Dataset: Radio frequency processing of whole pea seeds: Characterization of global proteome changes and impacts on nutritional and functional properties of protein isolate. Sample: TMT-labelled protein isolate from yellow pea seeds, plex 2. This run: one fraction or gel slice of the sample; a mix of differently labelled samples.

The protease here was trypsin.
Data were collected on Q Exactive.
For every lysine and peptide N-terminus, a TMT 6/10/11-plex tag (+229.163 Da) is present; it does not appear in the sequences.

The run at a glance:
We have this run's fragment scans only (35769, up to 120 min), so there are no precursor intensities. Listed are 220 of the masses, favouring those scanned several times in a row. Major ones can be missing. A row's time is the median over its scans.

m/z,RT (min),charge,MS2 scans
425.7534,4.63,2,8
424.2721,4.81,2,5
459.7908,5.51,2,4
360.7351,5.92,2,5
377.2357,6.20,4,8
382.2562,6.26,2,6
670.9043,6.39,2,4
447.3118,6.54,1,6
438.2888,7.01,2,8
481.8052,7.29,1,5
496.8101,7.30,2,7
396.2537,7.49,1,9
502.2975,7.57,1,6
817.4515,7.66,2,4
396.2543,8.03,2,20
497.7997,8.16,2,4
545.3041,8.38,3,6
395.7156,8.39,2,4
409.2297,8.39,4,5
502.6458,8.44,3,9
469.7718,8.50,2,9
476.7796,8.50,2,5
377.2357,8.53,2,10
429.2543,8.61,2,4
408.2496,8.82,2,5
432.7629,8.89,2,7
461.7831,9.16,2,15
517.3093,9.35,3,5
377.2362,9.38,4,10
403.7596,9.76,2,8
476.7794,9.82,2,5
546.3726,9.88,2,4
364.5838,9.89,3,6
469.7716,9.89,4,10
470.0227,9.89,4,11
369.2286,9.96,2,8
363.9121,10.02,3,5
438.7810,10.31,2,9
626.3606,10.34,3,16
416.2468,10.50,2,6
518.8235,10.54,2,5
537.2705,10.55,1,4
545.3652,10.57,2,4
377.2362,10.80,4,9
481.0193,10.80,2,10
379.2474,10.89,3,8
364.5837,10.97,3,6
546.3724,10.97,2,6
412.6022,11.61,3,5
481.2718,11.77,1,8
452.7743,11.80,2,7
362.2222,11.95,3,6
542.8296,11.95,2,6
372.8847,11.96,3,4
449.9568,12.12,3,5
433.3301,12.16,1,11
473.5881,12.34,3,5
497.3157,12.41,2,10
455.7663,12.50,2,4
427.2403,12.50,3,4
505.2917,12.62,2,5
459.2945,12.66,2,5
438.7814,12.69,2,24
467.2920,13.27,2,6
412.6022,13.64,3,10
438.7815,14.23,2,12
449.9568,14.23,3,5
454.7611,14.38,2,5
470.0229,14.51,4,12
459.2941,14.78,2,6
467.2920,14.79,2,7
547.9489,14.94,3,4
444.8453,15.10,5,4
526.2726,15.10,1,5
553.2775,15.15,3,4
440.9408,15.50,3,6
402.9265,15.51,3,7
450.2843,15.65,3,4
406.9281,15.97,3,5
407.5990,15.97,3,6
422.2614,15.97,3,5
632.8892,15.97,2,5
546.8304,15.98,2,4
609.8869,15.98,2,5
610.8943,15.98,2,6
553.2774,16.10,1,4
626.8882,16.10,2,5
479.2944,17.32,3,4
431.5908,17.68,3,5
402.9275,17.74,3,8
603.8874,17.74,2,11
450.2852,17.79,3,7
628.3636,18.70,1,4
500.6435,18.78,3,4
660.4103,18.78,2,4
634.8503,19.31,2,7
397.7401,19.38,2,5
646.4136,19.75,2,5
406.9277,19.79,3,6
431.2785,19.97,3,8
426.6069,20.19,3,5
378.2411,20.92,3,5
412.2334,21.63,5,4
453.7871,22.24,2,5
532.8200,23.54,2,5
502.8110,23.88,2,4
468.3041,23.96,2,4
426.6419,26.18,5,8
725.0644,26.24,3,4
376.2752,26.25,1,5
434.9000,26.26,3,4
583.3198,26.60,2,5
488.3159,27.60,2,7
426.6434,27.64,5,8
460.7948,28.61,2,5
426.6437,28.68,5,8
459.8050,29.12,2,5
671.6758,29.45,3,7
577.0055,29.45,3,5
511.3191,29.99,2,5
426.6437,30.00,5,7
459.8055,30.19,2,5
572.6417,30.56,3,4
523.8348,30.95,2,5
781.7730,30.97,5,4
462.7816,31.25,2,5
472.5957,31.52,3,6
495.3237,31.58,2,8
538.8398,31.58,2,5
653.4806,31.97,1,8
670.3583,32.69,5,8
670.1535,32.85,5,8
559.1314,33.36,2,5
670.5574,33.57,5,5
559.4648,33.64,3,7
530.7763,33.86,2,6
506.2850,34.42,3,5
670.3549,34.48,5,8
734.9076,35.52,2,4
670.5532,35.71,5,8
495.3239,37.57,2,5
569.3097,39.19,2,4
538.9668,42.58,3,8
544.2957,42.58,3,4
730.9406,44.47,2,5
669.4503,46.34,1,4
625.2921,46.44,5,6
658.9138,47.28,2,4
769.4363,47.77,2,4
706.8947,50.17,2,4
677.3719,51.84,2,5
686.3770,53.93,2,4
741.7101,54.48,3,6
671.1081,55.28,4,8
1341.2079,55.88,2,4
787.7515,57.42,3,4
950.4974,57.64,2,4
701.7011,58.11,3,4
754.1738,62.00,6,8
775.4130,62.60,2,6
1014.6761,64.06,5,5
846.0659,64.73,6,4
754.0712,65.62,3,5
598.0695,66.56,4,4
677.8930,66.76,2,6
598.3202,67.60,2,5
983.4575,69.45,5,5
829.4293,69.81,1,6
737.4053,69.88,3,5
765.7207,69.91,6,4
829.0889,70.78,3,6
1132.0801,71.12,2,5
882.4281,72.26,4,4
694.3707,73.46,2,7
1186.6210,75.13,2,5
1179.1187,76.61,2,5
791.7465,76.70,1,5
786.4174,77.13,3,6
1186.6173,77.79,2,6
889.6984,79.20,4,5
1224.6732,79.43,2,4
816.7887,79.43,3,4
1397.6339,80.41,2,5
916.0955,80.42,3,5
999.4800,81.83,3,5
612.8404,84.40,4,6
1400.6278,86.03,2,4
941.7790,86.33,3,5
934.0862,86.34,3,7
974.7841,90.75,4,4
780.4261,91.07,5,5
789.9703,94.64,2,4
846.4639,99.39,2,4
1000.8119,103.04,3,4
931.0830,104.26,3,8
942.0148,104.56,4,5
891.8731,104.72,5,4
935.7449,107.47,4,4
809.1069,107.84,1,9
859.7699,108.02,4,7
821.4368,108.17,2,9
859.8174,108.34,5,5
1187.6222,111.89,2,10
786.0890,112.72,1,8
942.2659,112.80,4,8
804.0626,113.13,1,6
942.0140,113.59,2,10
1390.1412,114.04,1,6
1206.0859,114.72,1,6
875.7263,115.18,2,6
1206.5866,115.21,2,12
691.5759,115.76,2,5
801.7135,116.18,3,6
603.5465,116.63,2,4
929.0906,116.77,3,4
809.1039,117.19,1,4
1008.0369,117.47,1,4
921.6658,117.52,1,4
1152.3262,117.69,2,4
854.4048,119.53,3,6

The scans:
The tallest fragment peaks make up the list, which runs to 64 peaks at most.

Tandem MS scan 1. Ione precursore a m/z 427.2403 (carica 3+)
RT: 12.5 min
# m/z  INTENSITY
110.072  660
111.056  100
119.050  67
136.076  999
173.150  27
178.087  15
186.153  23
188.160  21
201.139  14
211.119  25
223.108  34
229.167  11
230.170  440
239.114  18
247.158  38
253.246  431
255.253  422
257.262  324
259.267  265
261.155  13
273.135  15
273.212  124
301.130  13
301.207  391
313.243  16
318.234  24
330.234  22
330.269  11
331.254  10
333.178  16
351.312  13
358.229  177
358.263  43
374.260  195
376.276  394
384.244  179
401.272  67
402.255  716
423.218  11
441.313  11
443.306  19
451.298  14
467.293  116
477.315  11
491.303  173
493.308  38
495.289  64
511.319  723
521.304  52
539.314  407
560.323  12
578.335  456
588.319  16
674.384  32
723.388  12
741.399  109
Explained peaks: 376.28 = y1 +K, 491.30 = y2 +D, 578.34 = y3 +S, 741.40 = y4 +Y, 301.21 = b1 +A, 402.26 = b2 +T, 539.31 = b3 +H, 358.26 = y1-H2O, 560.32 = y3-H2O, 723.39 = y4-H2O, 384.24 = b2-H2O, 521.30 = b3-H2O, 261.16 = b3-H2O++, 273.21 = a1, 374.26 = a2, 511.32 = a3, 211.12 = internal-TH-CO, 239.11 = internal-TH, 273.14 = internal-HY-CO, 301.13 = internal-HY, 110.07 = imm. H, 136.08 = imm. Y, 230.17 = intact tag
What it could be: {"ATHYSDK": "99%"}
Source protein: Oleosin (KIW84_035287, A0A9D4Y0S6)

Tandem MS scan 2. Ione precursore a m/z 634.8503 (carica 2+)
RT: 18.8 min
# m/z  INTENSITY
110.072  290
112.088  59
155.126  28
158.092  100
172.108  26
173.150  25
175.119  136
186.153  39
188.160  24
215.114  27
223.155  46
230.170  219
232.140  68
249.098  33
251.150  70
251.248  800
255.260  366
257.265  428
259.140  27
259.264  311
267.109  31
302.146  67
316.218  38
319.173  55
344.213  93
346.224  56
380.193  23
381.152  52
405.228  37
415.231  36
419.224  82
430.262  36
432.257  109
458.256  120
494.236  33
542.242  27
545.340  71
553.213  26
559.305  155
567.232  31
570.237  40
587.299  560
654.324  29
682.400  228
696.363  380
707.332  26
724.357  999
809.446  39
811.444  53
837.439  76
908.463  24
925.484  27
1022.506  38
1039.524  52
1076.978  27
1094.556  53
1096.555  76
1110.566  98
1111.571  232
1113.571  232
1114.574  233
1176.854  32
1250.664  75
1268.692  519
Explained peaks: 175.12 = y1 +R, 232.14 = y2 +G, 319.17 = y3 +S, 432.26 = y4 +L, 545.34 = y5 +L, 682.40 = y6 +H, 811.44 = y7 +E, 925.48 = y8 +N, 344.21 = b1 +N, 458.26 = b2 +N, 587.30 = b3 +E, 724.36 = b4 +H, 837.44 = b5 +L, 419.22 = b5++, 158.09 = y1-NH3, 215.11 = y2-NH3, 302.15 = y3-NH3, 415.23 = y4-NH3, 908.46 = y8-NH3, 707.33 = b4-NH3, 316.22 = a1, 430.26 = a2, 559.31 = a3, 696.36 = a4, 809.45 = a5, 1268.69 = parent, 223.16 = internal-HL-CO, 249.10 = internal-EH-H2O, 251.15 = internal-HL, 267.11 = internal-EH, 380.19 = internal-EHL, 381.15 = internal-NEH, 494.24 = internal-NEHL, 110.07 = imm. H, 112.09 = imm. R-NH3, 230.17 = intact tag
What it could be: {"NNEHLLSGR": "99%"}
Source protein: Defensin-2 (P81930)

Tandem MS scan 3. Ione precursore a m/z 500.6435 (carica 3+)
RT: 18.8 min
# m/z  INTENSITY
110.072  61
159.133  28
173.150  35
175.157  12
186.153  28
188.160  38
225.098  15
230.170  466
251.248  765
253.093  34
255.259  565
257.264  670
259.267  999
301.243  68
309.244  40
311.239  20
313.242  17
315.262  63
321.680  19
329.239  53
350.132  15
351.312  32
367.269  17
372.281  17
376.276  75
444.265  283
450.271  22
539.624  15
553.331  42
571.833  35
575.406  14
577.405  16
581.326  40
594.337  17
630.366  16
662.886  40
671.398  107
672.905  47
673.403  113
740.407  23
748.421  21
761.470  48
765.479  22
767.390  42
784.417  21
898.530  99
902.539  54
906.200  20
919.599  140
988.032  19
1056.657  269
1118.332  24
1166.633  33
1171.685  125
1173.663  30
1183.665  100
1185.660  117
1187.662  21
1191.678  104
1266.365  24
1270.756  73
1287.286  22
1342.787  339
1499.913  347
Explained peaks: 376.28 = y1 +K, 367.27 = y2++ +K, 919.60 = y4 +GE, 1056.66 = y5 +H, 1171.69 = y6 +D, 329.24 = b1 +V, 444.27 = b2 +D, 581.33 = b3 +H, 767.39 = b5 +GE, 301.24 = a1, 553.33 = a3, 1499.91 = parent, 110.07 = imm. H, 230.17 = intact tag
What it could be: {"VDHGEKK": "98%"}
Source protein: Dehydrin DHN2 (DHN2, P28640) (or a close relative)

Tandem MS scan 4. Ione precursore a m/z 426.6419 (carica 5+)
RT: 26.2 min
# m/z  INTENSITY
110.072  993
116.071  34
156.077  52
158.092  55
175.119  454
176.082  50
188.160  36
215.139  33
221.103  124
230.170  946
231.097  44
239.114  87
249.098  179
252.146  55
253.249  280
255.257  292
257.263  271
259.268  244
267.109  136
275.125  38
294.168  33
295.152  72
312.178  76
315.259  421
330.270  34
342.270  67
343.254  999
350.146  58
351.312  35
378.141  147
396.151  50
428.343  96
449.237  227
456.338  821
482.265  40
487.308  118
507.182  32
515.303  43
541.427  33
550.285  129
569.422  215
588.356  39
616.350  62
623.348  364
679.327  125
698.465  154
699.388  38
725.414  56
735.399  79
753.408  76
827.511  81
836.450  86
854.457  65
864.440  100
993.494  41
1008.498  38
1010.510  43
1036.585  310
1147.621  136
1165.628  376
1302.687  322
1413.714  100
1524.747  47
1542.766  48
Explained peaks: 175.12 = y1 +R, 312.18 = y2 +H, 449.24 = y3 +H, 550.29 = y4 +T, 679.33 = y5 +E, 1036.59 = y6 +K, 1165.63 = y7 +E, 1302.69 = y8 +H, 343.25 = b1 +I, 456.34 = b2 +L, 569.42 = b3 +L, 698.47 = b4 +E, 827.51 = b5 +E, 158.09 = y1-NH3, 294.17 = y2-H2O, 295.15 = y2-NH3, 1147.62 = y7-H2O, 1413.71 = y9-H2O, 1542.77 = y10-H2O, 315.26 = a1, 428.34 = a2, 541.43 = a3, 221.10 = internal-TH-H2O, 231.10 = internal-ET, 239.11 = internal-TH, 249.10 = internal-EH-H2O, 267.11 = internal-EH, 275.13 = internal-HH, 378.14 = internal-EEH-H2O, 396.15 = internal-EEH, 487.31 = internal-EK, 588.36 = internal-KET, 616.35 = internal-EKE, 725.41 = internal-KETH, 753.41 = internal-EHEK, 110.07 = imm. H, 230.17 = intact tag
What it could be: {"ILLEEHEKETHHR": "99%"}
Source protein: Cupin type-1 domain-containing protein (KIW84_050650, A0A9D5AEW2)

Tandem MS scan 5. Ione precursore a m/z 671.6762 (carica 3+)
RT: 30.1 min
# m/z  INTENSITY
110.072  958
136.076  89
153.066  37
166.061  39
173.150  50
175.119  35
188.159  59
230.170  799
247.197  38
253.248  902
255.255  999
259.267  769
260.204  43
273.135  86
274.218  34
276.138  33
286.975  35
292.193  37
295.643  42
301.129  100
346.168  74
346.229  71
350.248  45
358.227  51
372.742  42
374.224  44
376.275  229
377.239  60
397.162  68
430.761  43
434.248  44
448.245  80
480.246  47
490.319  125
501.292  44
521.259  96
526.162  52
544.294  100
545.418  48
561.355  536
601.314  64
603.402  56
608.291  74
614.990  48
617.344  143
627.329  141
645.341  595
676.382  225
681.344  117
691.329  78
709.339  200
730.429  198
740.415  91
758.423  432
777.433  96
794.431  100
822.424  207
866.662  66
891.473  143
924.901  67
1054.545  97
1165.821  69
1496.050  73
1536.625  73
Explained peaks: 376.28 = y1 +K, 490.32 = y2 +N, 561.36 = y3 +A, 676.38 = y4 +N[Deamidated], 777.43 = y5 +T, 891.47 = y6 +N, 1054.55 = y7 +Y, 374.22 = b2 +GS, 521.26 = b3 +M[Oxidation], 608.29 = b4 +S, 709.34 = b5 +T, 822.42 = b6 +I, 480.25 = b7++ +H, 544.29 = b4-CH4SO, 645.34 = b5-CH4SO, 691.33 = b5-H2O, 758.42 = b6-CH4SO, 346.23 = a2, 681.34 = a5, 794.43 = a6, 110.07 = imm. H, 136.08 = imm. Y, 230.17 = intact tag
What it could be: {"GSM[Oxidation]STIHYNTN[Deamidated]ANK": "99%"}
Source protein: p54 protein (p54, O49927)

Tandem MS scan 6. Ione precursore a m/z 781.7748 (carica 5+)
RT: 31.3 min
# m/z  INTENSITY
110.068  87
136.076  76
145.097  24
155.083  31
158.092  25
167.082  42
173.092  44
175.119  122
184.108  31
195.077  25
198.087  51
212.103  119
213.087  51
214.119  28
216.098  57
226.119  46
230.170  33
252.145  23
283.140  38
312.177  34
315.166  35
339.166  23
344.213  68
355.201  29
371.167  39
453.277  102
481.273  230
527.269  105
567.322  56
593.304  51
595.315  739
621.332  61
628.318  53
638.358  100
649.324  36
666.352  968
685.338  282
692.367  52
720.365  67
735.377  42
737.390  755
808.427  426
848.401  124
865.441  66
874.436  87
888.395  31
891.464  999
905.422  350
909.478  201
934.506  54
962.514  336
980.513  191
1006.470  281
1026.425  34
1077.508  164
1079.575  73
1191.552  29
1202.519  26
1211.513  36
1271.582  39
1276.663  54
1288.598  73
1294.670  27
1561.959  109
Explained peaks: 175.12 = y1 +R, 312.18 = y2 +H, 527.27 = y5 +GGT, 628.32 = y6 +T, 685.34 = y7 +G, 848.40 = y8 +Y, 905.42 = y9 +G, 1006.47 = y10 +T, 1077.51 = y11 +A, 1191.55 = y12 +N, 1288.60 = y13 +P, 344.21 = b1 +N, 481.27 = b2 +H, 595.32 = b3 +N, 666.35 = b4 +A, 737.39 = b5 +A, 808.43 = b6 +A, 909.48 = b7 +T, 980.51 = b8 +A, 1079.58 = b9 +V, 1294.67 = b11 +NT, 158.09 = y1-NH3, 1271.58 = y13-NH3, 649.32 = b4-NH3, 720.37 = b5-NH3, 891.46 = b7-H2O, 1276.66 = b11-H2O, 453.28 = a2, 567.32 = a3, 638.36 = a4, 145.10 = internal-AT-CO, 155.08 = internal-AT-H2O, 173.09 = internal-AT, 184.11 = internal-NP-CO, 198.09 = internal-NT-H2O, 212.10 = internal-NP, 214.12 = internal-VN, 216.10 = internal-NT, 283.14 = internal-PNA, 315.17 = internal-VNT, 371.17 = internal-GQGQ, 136.08 = imm. Y, 230.17 = intact tag
What it could be: {"NHNAAATAVNTLGQGQNHTTGTGGNPNATGYGTGGTHR": "90%"}
Source protein: Seed albumin protein of a late embryogenesis abundant group 1 (SCA, A0A8J9XGW9)

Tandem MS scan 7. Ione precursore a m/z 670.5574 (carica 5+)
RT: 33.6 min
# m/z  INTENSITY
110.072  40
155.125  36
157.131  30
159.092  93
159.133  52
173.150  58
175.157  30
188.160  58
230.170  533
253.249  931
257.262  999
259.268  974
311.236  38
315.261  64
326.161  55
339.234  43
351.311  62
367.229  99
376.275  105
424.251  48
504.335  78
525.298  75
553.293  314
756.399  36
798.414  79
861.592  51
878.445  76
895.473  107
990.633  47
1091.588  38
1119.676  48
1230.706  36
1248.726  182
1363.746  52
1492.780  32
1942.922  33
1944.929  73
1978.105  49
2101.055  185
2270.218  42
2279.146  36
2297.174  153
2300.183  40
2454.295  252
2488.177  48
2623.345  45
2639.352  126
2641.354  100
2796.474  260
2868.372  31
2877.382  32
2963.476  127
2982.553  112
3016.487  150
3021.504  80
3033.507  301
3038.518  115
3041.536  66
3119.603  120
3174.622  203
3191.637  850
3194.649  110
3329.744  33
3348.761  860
Explained peaks: 376.28 = y1 +K, 504.34 = y2 +Q, 861.59 = y3 +K, 990.63 = y4 +E, 1119.68 = y5 +E, 1248.73 = y6 +E, 1363.75 = y7 +D, 1492.78 = y8 +E, 1978.11 = y10 +KQ, 2270.22 = y12 +YE, 2454.30 = y14 +PS, 2796.47 = y16 +WR, 2982.55 = y18 +GE, 367.23 = b1 +H, 424.25 = b2 +G, 553.29 = b3 +E, 895.47 = b5 +WR, 2101.06 = b13, 2488.18 = b16 +EEE, 1230.71 = y6-H2O, 878.45 = b5-NH3, 339.23 = a1, 525.30 = a3, 3348.76 = parent, 110.07 = imm. H, 159.09 = imm. W, 230.17 = intact tag
What it could be: {"HGEWRPSYEKQEDEEEKQK": "99%"}
Source protein: Convicilin (cvc, Q9M3X6)

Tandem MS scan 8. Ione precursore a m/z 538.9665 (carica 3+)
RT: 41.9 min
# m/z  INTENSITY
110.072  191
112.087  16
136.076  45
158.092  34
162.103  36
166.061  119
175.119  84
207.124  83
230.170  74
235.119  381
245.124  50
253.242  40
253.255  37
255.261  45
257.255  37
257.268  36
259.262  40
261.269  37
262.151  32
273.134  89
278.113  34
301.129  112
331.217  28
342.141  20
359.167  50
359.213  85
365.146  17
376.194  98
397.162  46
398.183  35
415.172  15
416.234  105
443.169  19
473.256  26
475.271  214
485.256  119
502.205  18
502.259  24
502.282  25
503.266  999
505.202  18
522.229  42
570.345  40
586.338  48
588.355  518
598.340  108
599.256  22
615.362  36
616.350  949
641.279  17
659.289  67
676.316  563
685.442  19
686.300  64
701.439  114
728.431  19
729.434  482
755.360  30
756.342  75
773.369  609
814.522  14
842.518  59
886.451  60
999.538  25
Explained peaks: 175.12 = y1 +R, 262.15 = y2 +S, 376.19 = y3 +N, 676.32 = y5 +HY, 773.37 = y6 +P, 886.45 = y7 +L, 999.54 = y8 +L, 359.21 = b1 +E, 416.23 = b2 +G, 503.27 = b3 +S, 616.35 = b4 +L, 729.43 = b5 +L, 842.52 = b6 +L, 158.09 = y1-NH3, 245.12 = y2-NH3, 359.17 = y3-NH3, 522.23 = y4-NH3, 659.29 = y5-NH3, 755.36 = y6-H2O, 756.34 = y6-NH3, 485.26 = b3-H2O, 598.34 = b4-H2O, 331.22 = a1, 475.27 = a3, 588.36 = a4, 701.44 = a5, 814.52 = a6, 207.12 = internal-PH-CO, 235.12 = internal-PH, 273.13 = internal-HY-CO, 278.11 = internal-YN, 301.13 = internal-HY, 365.15 = internal-YNS, 398.18 = internal-PHY, 415.17 = internal-HYN, 502.21 = internal-HYNS, 599.26 = internal-PHYNS, 110.07 = imm. H, 112.09 = imm. R-NH3, 136.08 = imm. Y, 230.17 = intact tag
What it could be: {"EGSLLLPHYNSR": "50%", "EGSILLPHYNSR": "50%"}
The sequence fits with Ile and with Leu.
Source protein: Vicilin (P13918)

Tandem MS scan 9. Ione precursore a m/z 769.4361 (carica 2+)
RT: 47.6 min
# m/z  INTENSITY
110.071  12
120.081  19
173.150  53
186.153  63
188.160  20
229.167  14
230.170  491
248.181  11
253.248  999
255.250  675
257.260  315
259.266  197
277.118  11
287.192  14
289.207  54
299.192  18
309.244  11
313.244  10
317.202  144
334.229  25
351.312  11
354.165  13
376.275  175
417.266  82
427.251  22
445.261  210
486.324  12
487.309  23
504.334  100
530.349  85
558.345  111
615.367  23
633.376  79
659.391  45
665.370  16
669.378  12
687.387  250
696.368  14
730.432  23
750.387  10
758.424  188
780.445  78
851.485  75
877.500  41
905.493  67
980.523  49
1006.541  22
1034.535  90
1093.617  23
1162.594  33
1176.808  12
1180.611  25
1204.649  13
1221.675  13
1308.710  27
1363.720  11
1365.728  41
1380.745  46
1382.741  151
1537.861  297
Explained peaks: 376.28 = y1 +K, 504.33 = y2 +Q, 633.38 = y3 +E, 780.45 = y4 +F, 851.49 = y5 +A, 980.52 = y6 +E, 1093.62 = y7 +L, 1221.68 = y8 +Q, 317.20 = b1 +S, 445.26 = b2 +Q, 558.35 = b3 +L, 687.39 = b4 +E, 758.42 = b5 +A, 905.49 = b6 +F, 1034.54 = b7 +E, 1162.59 = b8 +Q, 486.32 = y2-H2O, 487.31 = y2-NH3, 615.37 = y3-H2O, 1204.65 = y8-NH3, 427.25 = b2-H2O, 669.38 = b4-H2O, 289.21 = a1, 417.27 = a2, 530.35 = a3, 659.39 = a4, 730.43 = a5, 877.50 = a6, 1006.54 = a7, 1537.86 = parent, 120.08 = imm. F, 230.17 = intact tag
What it could be: {"SQLEAFEQK": "99%"}
Source protein: Endoplasmic reticulum transmembrane protein (KIW84_075447, A0A9D4VVB5)

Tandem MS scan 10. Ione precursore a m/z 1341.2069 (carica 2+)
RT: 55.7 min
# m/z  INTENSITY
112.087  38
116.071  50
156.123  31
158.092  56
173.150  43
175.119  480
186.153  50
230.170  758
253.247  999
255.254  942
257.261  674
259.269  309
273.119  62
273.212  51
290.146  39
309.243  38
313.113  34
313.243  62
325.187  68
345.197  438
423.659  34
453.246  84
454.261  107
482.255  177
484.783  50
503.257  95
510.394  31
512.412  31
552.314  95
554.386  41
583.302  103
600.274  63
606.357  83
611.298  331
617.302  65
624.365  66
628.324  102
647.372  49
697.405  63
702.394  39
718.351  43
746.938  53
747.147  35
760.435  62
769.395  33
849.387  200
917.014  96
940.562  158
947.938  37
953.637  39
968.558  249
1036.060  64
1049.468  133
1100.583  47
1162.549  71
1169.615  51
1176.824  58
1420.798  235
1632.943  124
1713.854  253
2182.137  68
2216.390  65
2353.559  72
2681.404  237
Explained peaks: 175.12 = y1 +R, 290.15 = y2 +D, 503.26 = y5 +GGV, 617.30 = y6 +N, 718.35 = y7 +T, 849.39 = y8 +M, 1049.47 = y10 +AE, 1162.55 = y11 +I, 1713.85 = y16, 1036.06 = y17++ +K, 1100.58 = y18++ +E, 345.20 = b1 +D, 482.26 = b2 +H, 611.30 = b3 +E, 968.56 = b4 +K, 1420.80 = b8, 1632.94 = b10 +VI, 917.01 = b12++ +AE, 158.09 = y1-NH3, 273.12 = y2-NH3, 600.27 = y6-NH3, 2182.14 = y18-H2O, 454.26 = a2, 583.30 = a3, 940.56 = a4, 2681.40 = parent, 325.19 = internal-PVQ, 453.25 = internal-PVQQ, 552.31 = internal-PVQQV, 554.39 = internal-KPV, 606.36 = internal-HEK-H2O, 624.37 = internal-HEK, 112.09 = imm. R-NH3, 230.17 = intact tag
What it could be: {"DHEKPVQQVIAEMTNGGVDR": "99%"}
Source protein: a variant or close relative of Alcohol dehydrogenase 1 (P12886)

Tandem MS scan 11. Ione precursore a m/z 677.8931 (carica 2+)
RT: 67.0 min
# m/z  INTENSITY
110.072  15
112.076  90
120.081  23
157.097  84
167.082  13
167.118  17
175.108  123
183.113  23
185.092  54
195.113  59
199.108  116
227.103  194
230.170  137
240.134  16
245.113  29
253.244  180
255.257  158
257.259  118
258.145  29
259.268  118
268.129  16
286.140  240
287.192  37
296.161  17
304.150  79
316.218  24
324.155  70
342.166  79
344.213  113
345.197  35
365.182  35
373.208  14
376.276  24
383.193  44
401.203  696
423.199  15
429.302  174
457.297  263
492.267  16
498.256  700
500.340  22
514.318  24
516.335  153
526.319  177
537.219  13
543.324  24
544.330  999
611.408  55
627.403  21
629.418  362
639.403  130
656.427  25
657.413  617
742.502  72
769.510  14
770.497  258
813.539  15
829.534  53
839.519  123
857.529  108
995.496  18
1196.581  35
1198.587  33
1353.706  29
Explained peaks: 287.19 = b1 +G, 344.21 = b2 +G, 457.30 = b3 +L, 544.33 = b4 +S, 657.41 = b5 +I, 770.50 = b6 +I, 857.53 = b7 +S, 526.32 = b4-H2O, 639.40 = b5-H2O, 839.52 = b7-H2O, 316.22 = a2, 429.30 = a3, 516.34 = a4, 629.42 = a5, 742.50 = a6, 829.53 = a7, 240.13 = internal-GLS-H2O, 258.15 = internal-GLS, 324.16 = internal-PPE, 230.17 = intact tag
What it could be: {"GGLSIISPPER": "90%"}
Source protein: a variant or close relative of Legumin A (LEGA, P02857)

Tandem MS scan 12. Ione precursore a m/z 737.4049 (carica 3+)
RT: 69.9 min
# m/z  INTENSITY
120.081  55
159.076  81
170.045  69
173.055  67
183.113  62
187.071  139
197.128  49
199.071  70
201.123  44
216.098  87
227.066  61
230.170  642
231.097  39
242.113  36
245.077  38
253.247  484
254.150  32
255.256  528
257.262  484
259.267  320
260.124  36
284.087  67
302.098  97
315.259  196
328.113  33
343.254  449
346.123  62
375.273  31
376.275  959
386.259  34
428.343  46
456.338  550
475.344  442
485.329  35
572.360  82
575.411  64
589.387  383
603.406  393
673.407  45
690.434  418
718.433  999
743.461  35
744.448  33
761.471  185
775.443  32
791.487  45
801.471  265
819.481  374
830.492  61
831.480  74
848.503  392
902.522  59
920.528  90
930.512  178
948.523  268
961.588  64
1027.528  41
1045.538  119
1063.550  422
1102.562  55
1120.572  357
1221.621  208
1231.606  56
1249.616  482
Explained peaks: 376.28 = y1 +K, 475.34 = y2 +V, 589.39 = y3 +N, 690.43 = y4 +T, 761.47 = y5 +A, 848.50 = y6 +S, 961.59 = y7 +I, 343.25 = b1 +I, 456.34 = b2 +L, 603.41 = b3 +F, 718.43 = b4 +D, 819.48 = b5 +T, 948.52 = b6 +E, 1063.55 = b7 +D, 1120.57 = b8 +G, 1249.62 = b9 +E, 572.36 = y3-NH3, 673.41 = y4-NH3, 743.46 = y5-H2O, 744.45 = y5-NH3, 830.49 = y6-H2O, 831.48 = y6-NH3, 801.47 = b5-H2O, 930.51 = b6-H2O, 1045.54 = b7-H2O, 1102.56 = b8-H2O, 1231.61 = b9-H2O, 315.26 = a1, 428.34 = a2, 575.41 = a3, 791.49 = a5, 920.53 = a6, 1221.62 = a9, 159.08 = internal-SA, 173.06 = internal-DG, 183.11 = internal-IS-H2O, 187.07 = internal-GE, 201.12 = internal-IS, 216.10 = internal-TN, 227.07 = internal-ED-H2O, 231.10 = internal-TE, 242.11 = internal-SAT-H2O, 245.08 = internal-ED, 260.12 = internal-SAT, 284.09 = internal-EDG-H2O, 302.10 = internal-EDG, 328.11 = internal-DTE-H2O, 346.12 = internal-DTE, 120.08 = imm. F, 230.17 = intact tag
What it could be: {"ILFDTEDGEISATNVK": "99%"}
Source protein: Cupin type-1 domain-containing protein (KIW84_024656, A0A9D5BCZ9)

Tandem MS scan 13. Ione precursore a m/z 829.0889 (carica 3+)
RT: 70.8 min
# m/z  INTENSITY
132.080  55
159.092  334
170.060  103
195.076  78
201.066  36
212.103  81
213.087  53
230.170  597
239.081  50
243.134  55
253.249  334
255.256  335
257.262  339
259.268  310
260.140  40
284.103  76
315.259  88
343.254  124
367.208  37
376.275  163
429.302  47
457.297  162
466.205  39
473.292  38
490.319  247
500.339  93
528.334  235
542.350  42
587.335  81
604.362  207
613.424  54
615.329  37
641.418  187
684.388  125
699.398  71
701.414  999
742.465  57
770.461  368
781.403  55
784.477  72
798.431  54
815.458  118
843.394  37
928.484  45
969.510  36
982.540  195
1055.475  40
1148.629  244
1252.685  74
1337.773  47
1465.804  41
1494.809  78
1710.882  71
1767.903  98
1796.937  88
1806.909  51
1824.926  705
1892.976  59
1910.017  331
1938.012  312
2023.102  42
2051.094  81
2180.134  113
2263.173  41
Explained peaks: 343.25 = b1 +L, 457.30 = b2 +N, 528.33 = b3 +A, 641.42 = b4 +L, 770.46 = b5 +E, 982.54 = b7 +PD, 1252.69 = b9 +NR, 1494.81 = b11 +IE, 1710.88 = b13 +SE, 1767.90 = b14 +G, 1824.93 = b15 +G, 1938.01 = b16 +L, 969.51 = b16++, 2051.09 = b17 +I, 2180.13 = b18 +E, 1806.91 = b15-H2O, 2263.17 = b19-H2O, 315.26 = a1, 429.30 = a2, 500.34 = a3, 613.42 = a4, 742.47 = a5, 1796.94 = a15, 1910.02 = a16, 2023.10 = a17, 159.09 = imm. W, 230.17 = intact tag
What it could be: {"LNALEPDNRIESEGGLIETW": "90%"}
Source protein: Legumin A2 (LEGA2, P15838)

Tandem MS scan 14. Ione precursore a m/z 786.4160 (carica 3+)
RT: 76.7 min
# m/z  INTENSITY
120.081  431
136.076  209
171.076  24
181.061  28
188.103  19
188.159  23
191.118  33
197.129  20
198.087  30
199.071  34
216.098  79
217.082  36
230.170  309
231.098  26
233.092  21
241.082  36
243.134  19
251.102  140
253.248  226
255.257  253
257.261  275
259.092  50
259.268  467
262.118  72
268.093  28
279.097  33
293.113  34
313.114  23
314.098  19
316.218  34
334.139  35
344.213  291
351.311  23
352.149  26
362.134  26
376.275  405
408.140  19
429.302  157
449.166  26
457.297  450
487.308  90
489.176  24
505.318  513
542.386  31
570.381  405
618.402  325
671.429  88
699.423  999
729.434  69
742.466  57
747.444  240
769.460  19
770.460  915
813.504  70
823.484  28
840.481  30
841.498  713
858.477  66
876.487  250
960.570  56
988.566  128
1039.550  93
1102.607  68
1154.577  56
Explained peaks: 376.28 = y1 +K, 505.32 = y2 +E, 618.40 = y3 +I, 747.44 = y4 +E, 876.49 = y5 +E, 1039.55 = y6 +Y, 1154.58 = y7 +D, 344.21 = b1 +N, 457.30 = b2 +I, 570.38 = b3 +L, 699.42 = b4 +E, 770.46 = b5 +A, 841.50 = b6 +A, 988.57 = b7 +F, 1102.61 = b8 +N, 487.31 = y2-H2O, 729.43 = y4-H2O, 858.48 = y5-H2O, 823.48 = b6-H2O, 316.22 = a1, 429.30 = a2, 542.39 = a3, 671.43 = a4, 742.47 = a5, 813.50 = a6, 960.57 = a7, 188.10 = internal-NT-CO, 198.09 = internal-NT-H2O, 199.07 = internal-TD-H2O, 216.10 = internal-NT, 217.08 = internal-TD, 231.10 = internal-EE-CO, 241.08 = internal-EE-H2O, 243.13 = internal-LE, 251.10 = internal-DY-CO, 259.09 = internal-EE, 262.12 = internal-FN, 279.10 = internal-DY, 293.11 = internal-YE, 408.14 = internal-DYE, 120.08 = imm. F, 136.08 = imm. Y, 230.17 = intact tag
What it could be: {"NILEAAFNTDYEEIEK": "99%"}
Source protein: Vicilin 47k (vc-2, D3VNE0) (or a close relative)

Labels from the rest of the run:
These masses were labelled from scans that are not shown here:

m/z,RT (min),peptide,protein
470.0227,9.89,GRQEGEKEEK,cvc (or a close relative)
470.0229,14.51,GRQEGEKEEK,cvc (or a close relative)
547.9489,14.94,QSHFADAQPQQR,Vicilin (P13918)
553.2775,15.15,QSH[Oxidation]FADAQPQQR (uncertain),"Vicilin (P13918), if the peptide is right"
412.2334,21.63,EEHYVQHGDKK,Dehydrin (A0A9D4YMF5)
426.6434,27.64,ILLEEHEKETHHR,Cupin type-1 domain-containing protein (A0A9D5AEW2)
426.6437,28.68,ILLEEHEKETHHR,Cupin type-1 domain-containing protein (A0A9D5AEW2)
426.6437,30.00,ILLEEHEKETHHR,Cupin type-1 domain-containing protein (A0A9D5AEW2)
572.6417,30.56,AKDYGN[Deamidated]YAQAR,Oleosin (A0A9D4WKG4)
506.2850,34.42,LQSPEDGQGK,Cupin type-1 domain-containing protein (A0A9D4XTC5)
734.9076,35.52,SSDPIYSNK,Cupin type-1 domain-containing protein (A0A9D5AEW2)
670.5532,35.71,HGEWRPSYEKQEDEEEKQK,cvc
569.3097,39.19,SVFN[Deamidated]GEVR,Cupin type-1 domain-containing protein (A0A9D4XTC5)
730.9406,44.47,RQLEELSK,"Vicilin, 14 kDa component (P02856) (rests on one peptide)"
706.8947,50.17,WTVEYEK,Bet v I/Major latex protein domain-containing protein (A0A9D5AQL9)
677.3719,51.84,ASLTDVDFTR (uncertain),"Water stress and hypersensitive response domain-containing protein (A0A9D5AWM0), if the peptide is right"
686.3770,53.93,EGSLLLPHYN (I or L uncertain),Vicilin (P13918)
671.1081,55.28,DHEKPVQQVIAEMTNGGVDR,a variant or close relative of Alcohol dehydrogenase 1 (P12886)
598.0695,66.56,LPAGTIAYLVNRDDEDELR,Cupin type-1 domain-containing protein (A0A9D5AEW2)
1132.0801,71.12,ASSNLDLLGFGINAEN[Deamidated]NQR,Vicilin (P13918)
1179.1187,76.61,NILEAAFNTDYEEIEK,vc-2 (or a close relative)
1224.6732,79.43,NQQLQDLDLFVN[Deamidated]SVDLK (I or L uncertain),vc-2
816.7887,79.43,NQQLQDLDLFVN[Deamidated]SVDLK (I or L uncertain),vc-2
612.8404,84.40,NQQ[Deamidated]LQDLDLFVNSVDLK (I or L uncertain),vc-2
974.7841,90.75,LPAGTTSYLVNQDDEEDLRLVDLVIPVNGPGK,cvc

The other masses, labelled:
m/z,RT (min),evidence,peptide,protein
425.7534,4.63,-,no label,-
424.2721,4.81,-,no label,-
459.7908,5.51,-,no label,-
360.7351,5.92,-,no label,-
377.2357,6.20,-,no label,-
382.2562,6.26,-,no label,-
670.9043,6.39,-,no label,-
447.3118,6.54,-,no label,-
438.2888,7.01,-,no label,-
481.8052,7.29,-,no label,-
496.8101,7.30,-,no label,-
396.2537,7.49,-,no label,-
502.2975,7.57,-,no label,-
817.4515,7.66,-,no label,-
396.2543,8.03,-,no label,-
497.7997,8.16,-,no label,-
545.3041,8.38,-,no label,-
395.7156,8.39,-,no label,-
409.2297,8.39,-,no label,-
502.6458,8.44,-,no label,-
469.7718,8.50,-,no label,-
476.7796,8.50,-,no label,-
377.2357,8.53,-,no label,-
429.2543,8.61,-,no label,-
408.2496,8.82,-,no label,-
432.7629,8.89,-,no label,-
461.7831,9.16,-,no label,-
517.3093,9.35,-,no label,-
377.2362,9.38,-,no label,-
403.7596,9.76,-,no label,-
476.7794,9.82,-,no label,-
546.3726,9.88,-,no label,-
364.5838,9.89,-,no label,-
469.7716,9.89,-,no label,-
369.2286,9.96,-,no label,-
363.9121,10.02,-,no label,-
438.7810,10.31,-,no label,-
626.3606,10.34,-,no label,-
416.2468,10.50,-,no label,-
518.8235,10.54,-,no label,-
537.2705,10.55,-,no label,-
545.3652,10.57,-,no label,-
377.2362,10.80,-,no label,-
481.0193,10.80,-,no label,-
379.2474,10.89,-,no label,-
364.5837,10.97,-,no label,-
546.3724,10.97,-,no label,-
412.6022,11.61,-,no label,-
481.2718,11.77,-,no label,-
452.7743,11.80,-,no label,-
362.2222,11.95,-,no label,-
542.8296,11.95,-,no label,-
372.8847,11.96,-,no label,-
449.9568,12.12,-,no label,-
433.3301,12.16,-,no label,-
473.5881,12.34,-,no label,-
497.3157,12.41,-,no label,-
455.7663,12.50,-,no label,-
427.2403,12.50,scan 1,ATHYSDK,Oleosin (A0A9D4Y0S6)
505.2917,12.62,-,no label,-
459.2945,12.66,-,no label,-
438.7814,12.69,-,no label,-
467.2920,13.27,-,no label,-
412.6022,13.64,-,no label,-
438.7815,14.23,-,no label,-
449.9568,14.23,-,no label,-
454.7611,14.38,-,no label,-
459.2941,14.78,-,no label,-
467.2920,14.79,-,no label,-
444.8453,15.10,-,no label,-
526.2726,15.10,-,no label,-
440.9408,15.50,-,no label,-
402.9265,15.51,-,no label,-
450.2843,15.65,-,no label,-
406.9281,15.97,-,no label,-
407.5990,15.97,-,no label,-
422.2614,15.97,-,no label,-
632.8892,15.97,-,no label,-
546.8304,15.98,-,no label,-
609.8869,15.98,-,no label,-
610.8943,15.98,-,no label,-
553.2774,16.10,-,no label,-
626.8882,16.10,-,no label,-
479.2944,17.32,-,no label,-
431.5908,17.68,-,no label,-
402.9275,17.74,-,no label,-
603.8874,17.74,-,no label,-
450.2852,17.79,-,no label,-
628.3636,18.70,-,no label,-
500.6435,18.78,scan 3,VDHGEKK,DHN2 (or a close relative)
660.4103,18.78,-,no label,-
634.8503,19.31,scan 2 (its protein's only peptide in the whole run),NNEHLLSGR,Defensin-2 (P81930) (rests on one peptide)
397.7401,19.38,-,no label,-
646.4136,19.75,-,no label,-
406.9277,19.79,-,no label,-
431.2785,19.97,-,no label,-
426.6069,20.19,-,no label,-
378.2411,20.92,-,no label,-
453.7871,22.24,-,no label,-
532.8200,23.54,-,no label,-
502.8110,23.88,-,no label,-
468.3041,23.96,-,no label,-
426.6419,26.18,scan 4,ILLEEHEKETHHR,Cupin type-1 domain-containing protein (A0A9D5AEW2)
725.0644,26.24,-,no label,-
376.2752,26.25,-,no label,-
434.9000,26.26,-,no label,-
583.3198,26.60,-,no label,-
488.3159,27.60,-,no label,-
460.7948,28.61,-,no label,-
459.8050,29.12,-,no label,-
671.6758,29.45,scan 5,GSM[Oxidation]STIHYNTN[Deamidated]ANK,p54
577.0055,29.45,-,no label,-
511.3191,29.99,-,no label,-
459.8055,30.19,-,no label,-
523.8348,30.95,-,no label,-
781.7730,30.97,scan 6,NHNAAATAVNTLGQGQNHTTGTGGNPNATGYGTGGTHR,SCA
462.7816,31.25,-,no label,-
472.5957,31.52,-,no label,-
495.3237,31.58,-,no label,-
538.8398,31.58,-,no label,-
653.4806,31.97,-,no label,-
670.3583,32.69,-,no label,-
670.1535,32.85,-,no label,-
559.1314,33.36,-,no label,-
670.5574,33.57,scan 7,HGEWRPSYEKQEDEEEKQK,cvc
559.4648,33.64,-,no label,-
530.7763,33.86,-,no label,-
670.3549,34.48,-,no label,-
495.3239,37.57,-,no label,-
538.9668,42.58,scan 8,EGSLLLPHYNSR (I or L uncertain),Vicilin (P13918)
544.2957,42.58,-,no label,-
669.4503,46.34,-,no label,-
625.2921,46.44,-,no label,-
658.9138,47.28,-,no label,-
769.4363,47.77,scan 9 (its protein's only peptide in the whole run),SQLEAFEQK,Endoplasmic reticulum transmembrane protein (A0A9D4VVB5) (rests on one peptide)
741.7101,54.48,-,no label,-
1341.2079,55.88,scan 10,DHEKPVQQVIAEMTNGGVDR,a variant or close relative of Alcohol dehydrogenase 1 (P12886)
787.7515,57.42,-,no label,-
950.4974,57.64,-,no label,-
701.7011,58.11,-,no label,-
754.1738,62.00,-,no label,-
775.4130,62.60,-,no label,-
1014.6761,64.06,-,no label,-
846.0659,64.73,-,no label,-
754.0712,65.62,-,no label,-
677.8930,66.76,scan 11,GGLSIISPPER,a variant or close relative of LEGA
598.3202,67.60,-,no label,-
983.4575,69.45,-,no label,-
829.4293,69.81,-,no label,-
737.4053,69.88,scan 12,ILFDTEDGEISATNVK,Cupin type-1 domain-containing protein (A0A9D5BCZ9)
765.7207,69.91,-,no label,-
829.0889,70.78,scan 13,LNALEPDNRIESEGGLIETW,LEGA2
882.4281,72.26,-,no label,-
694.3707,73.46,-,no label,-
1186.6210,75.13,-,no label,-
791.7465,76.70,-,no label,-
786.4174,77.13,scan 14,NILEAAFNTDYEEIEK,vc-2 (or a close relative)
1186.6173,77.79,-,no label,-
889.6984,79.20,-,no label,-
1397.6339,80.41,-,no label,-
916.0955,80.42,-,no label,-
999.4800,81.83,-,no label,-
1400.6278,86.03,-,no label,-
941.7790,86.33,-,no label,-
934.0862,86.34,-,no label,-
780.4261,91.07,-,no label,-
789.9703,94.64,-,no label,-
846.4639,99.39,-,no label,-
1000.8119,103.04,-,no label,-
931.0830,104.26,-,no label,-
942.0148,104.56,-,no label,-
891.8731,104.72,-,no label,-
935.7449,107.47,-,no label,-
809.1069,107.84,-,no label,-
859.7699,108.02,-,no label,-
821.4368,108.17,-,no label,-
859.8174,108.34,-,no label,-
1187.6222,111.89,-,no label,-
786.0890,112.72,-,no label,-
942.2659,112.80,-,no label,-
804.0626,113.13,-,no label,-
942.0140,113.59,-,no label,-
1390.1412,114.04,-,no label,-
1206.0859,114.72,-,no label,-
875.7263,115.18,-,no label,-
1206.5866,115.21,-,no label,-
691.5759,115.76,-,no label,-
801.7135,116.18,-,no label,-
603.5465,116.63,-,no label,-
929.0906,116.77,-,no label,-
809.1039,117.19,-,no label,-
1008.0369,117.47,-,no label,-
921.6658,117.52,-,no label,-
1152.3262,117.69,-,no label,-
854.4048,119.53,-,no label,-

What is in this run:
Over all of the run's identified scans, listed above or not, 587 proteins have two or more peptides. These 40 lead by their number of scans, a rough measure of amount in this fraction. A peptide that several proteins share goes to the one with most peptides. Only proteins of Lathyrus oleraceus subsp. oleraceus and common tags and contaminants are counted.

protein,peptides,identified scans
Vicilin (P13918),66,268
"Vicilin 47k (vc-2, D3VNE0)",48,232
"Convicilin (cvc, Q9M3X6)",59,194
"Legumin A (LEGA, P02857)",39,159
"Legumin J (LEGJ, P05692)",45,151
"p54 protein (p54, O49927)",36,109
"Cupin type-1 domain-containing protein (KIW84_050650, A0A9D5AEW2)",33,109
"Cupin type-1 domain-containing protein (KIW84_063801, A0A9D4W9W0)",31,96
Albumin-2 (P08688),23,90
"Cupin type-1 domain-containing protein (KIW84_024656, A0A9D5BCZ9)",30,87
"Cupin type-1 domain-containing protein (KIW84_056028, A0A9D4X1R0)",19,70
"Cupin type-1 domain-containing protein (KIW84_032049, A0A9D4XTC5)",22,69
"Seed linoleate 9S-lipoxygenase-3 (LOX1.3, P09918)",25,67
"Uncharacterized protein (KIW84_040763, A0A9D5AKI1)",30,63
"Seed biotin-containing protein SBP65 (SBP65, Q41060)",24,52
"Protein disulfide-isomerase (KIW84_052612, A0A9D4WP68)",24,50
"Legumin A2 (LEGA2, P15838)",11,48
"Oil body-associated protein 2A (KIW84_015179, A0A9D5BQ22)",11,47
"Seed linoleate 9S-lipoxygenase-2 (LOX1.2, P14856)",22,41
"NADPH-dependent aldehyde reductase 1 (KIW84_030484, A0A9D4XPH4)",12,39
"Uncharacterized protein (KIW84_074098, A0A9D4VSV0)",29,38
ABA-responsive protein ABR18 (Q06930),11,37
Alcohol dehydrogenase 1 (P12886),10,37
"Low-temperature-induced 65 kDa protein (KIW84_012911, A0A9D5BIT4)",22,35
"Cupin type-1 domain-containing protein (KIW84_061704, A0A9D4W4Y0)",15,35
"Dehydrin (KIW84_011009, A0A9D4YMF5)",12,34
"Heat shock protein hsp70 (hsp70, Q40980)",14,33
"NADPH-dependent aldehyde reductase 1 (KIW84_040221, A0A9D4X4R2)",11,33
"Seed biotin-containing protein SBP65 (KIW84_057599, A0A9D4X1H4)",16,31
"Luminal-binding protein 4 (KIW84_070671, A0A9D4ZUR5)",17,29
"Dehydrin DHN2 (DHN2, P28640)",10,28
"Poly [ADP-ribose] polymerase (KIW84_074439, A0A9D4VTX5)",14,27
"phosphopyruvate hydratase (KIW84_031434, A0A9D4XT24)",12,27
"Aminopeptidase (KIW84_051242, A0A9D4WJM1)",15,26
"Late embryogenesis abundant protein ECP63-like domain-containing protein (KIW84_031478, A0A9D4XRX4)",16,25
"Annexin (KIW84_056064, A0A9D4WX61)",11,24
"thioredoxin-dependent peroxiredoxin (KIW84_072235, A0A9D4ZWX1)",11,24
"40S ribosomal protein S12 (KIW84_025165, A0A9D4YIF1)",7,24
"Glyceraldehyde-3-phosphate dehydrogenase, cytosolic (GAPC1, P34922)",12,23
"Histidine kinase/HSP90-like ATPase domain-containing protein (KIW84_054678, A0A9D5AIS4)",13,22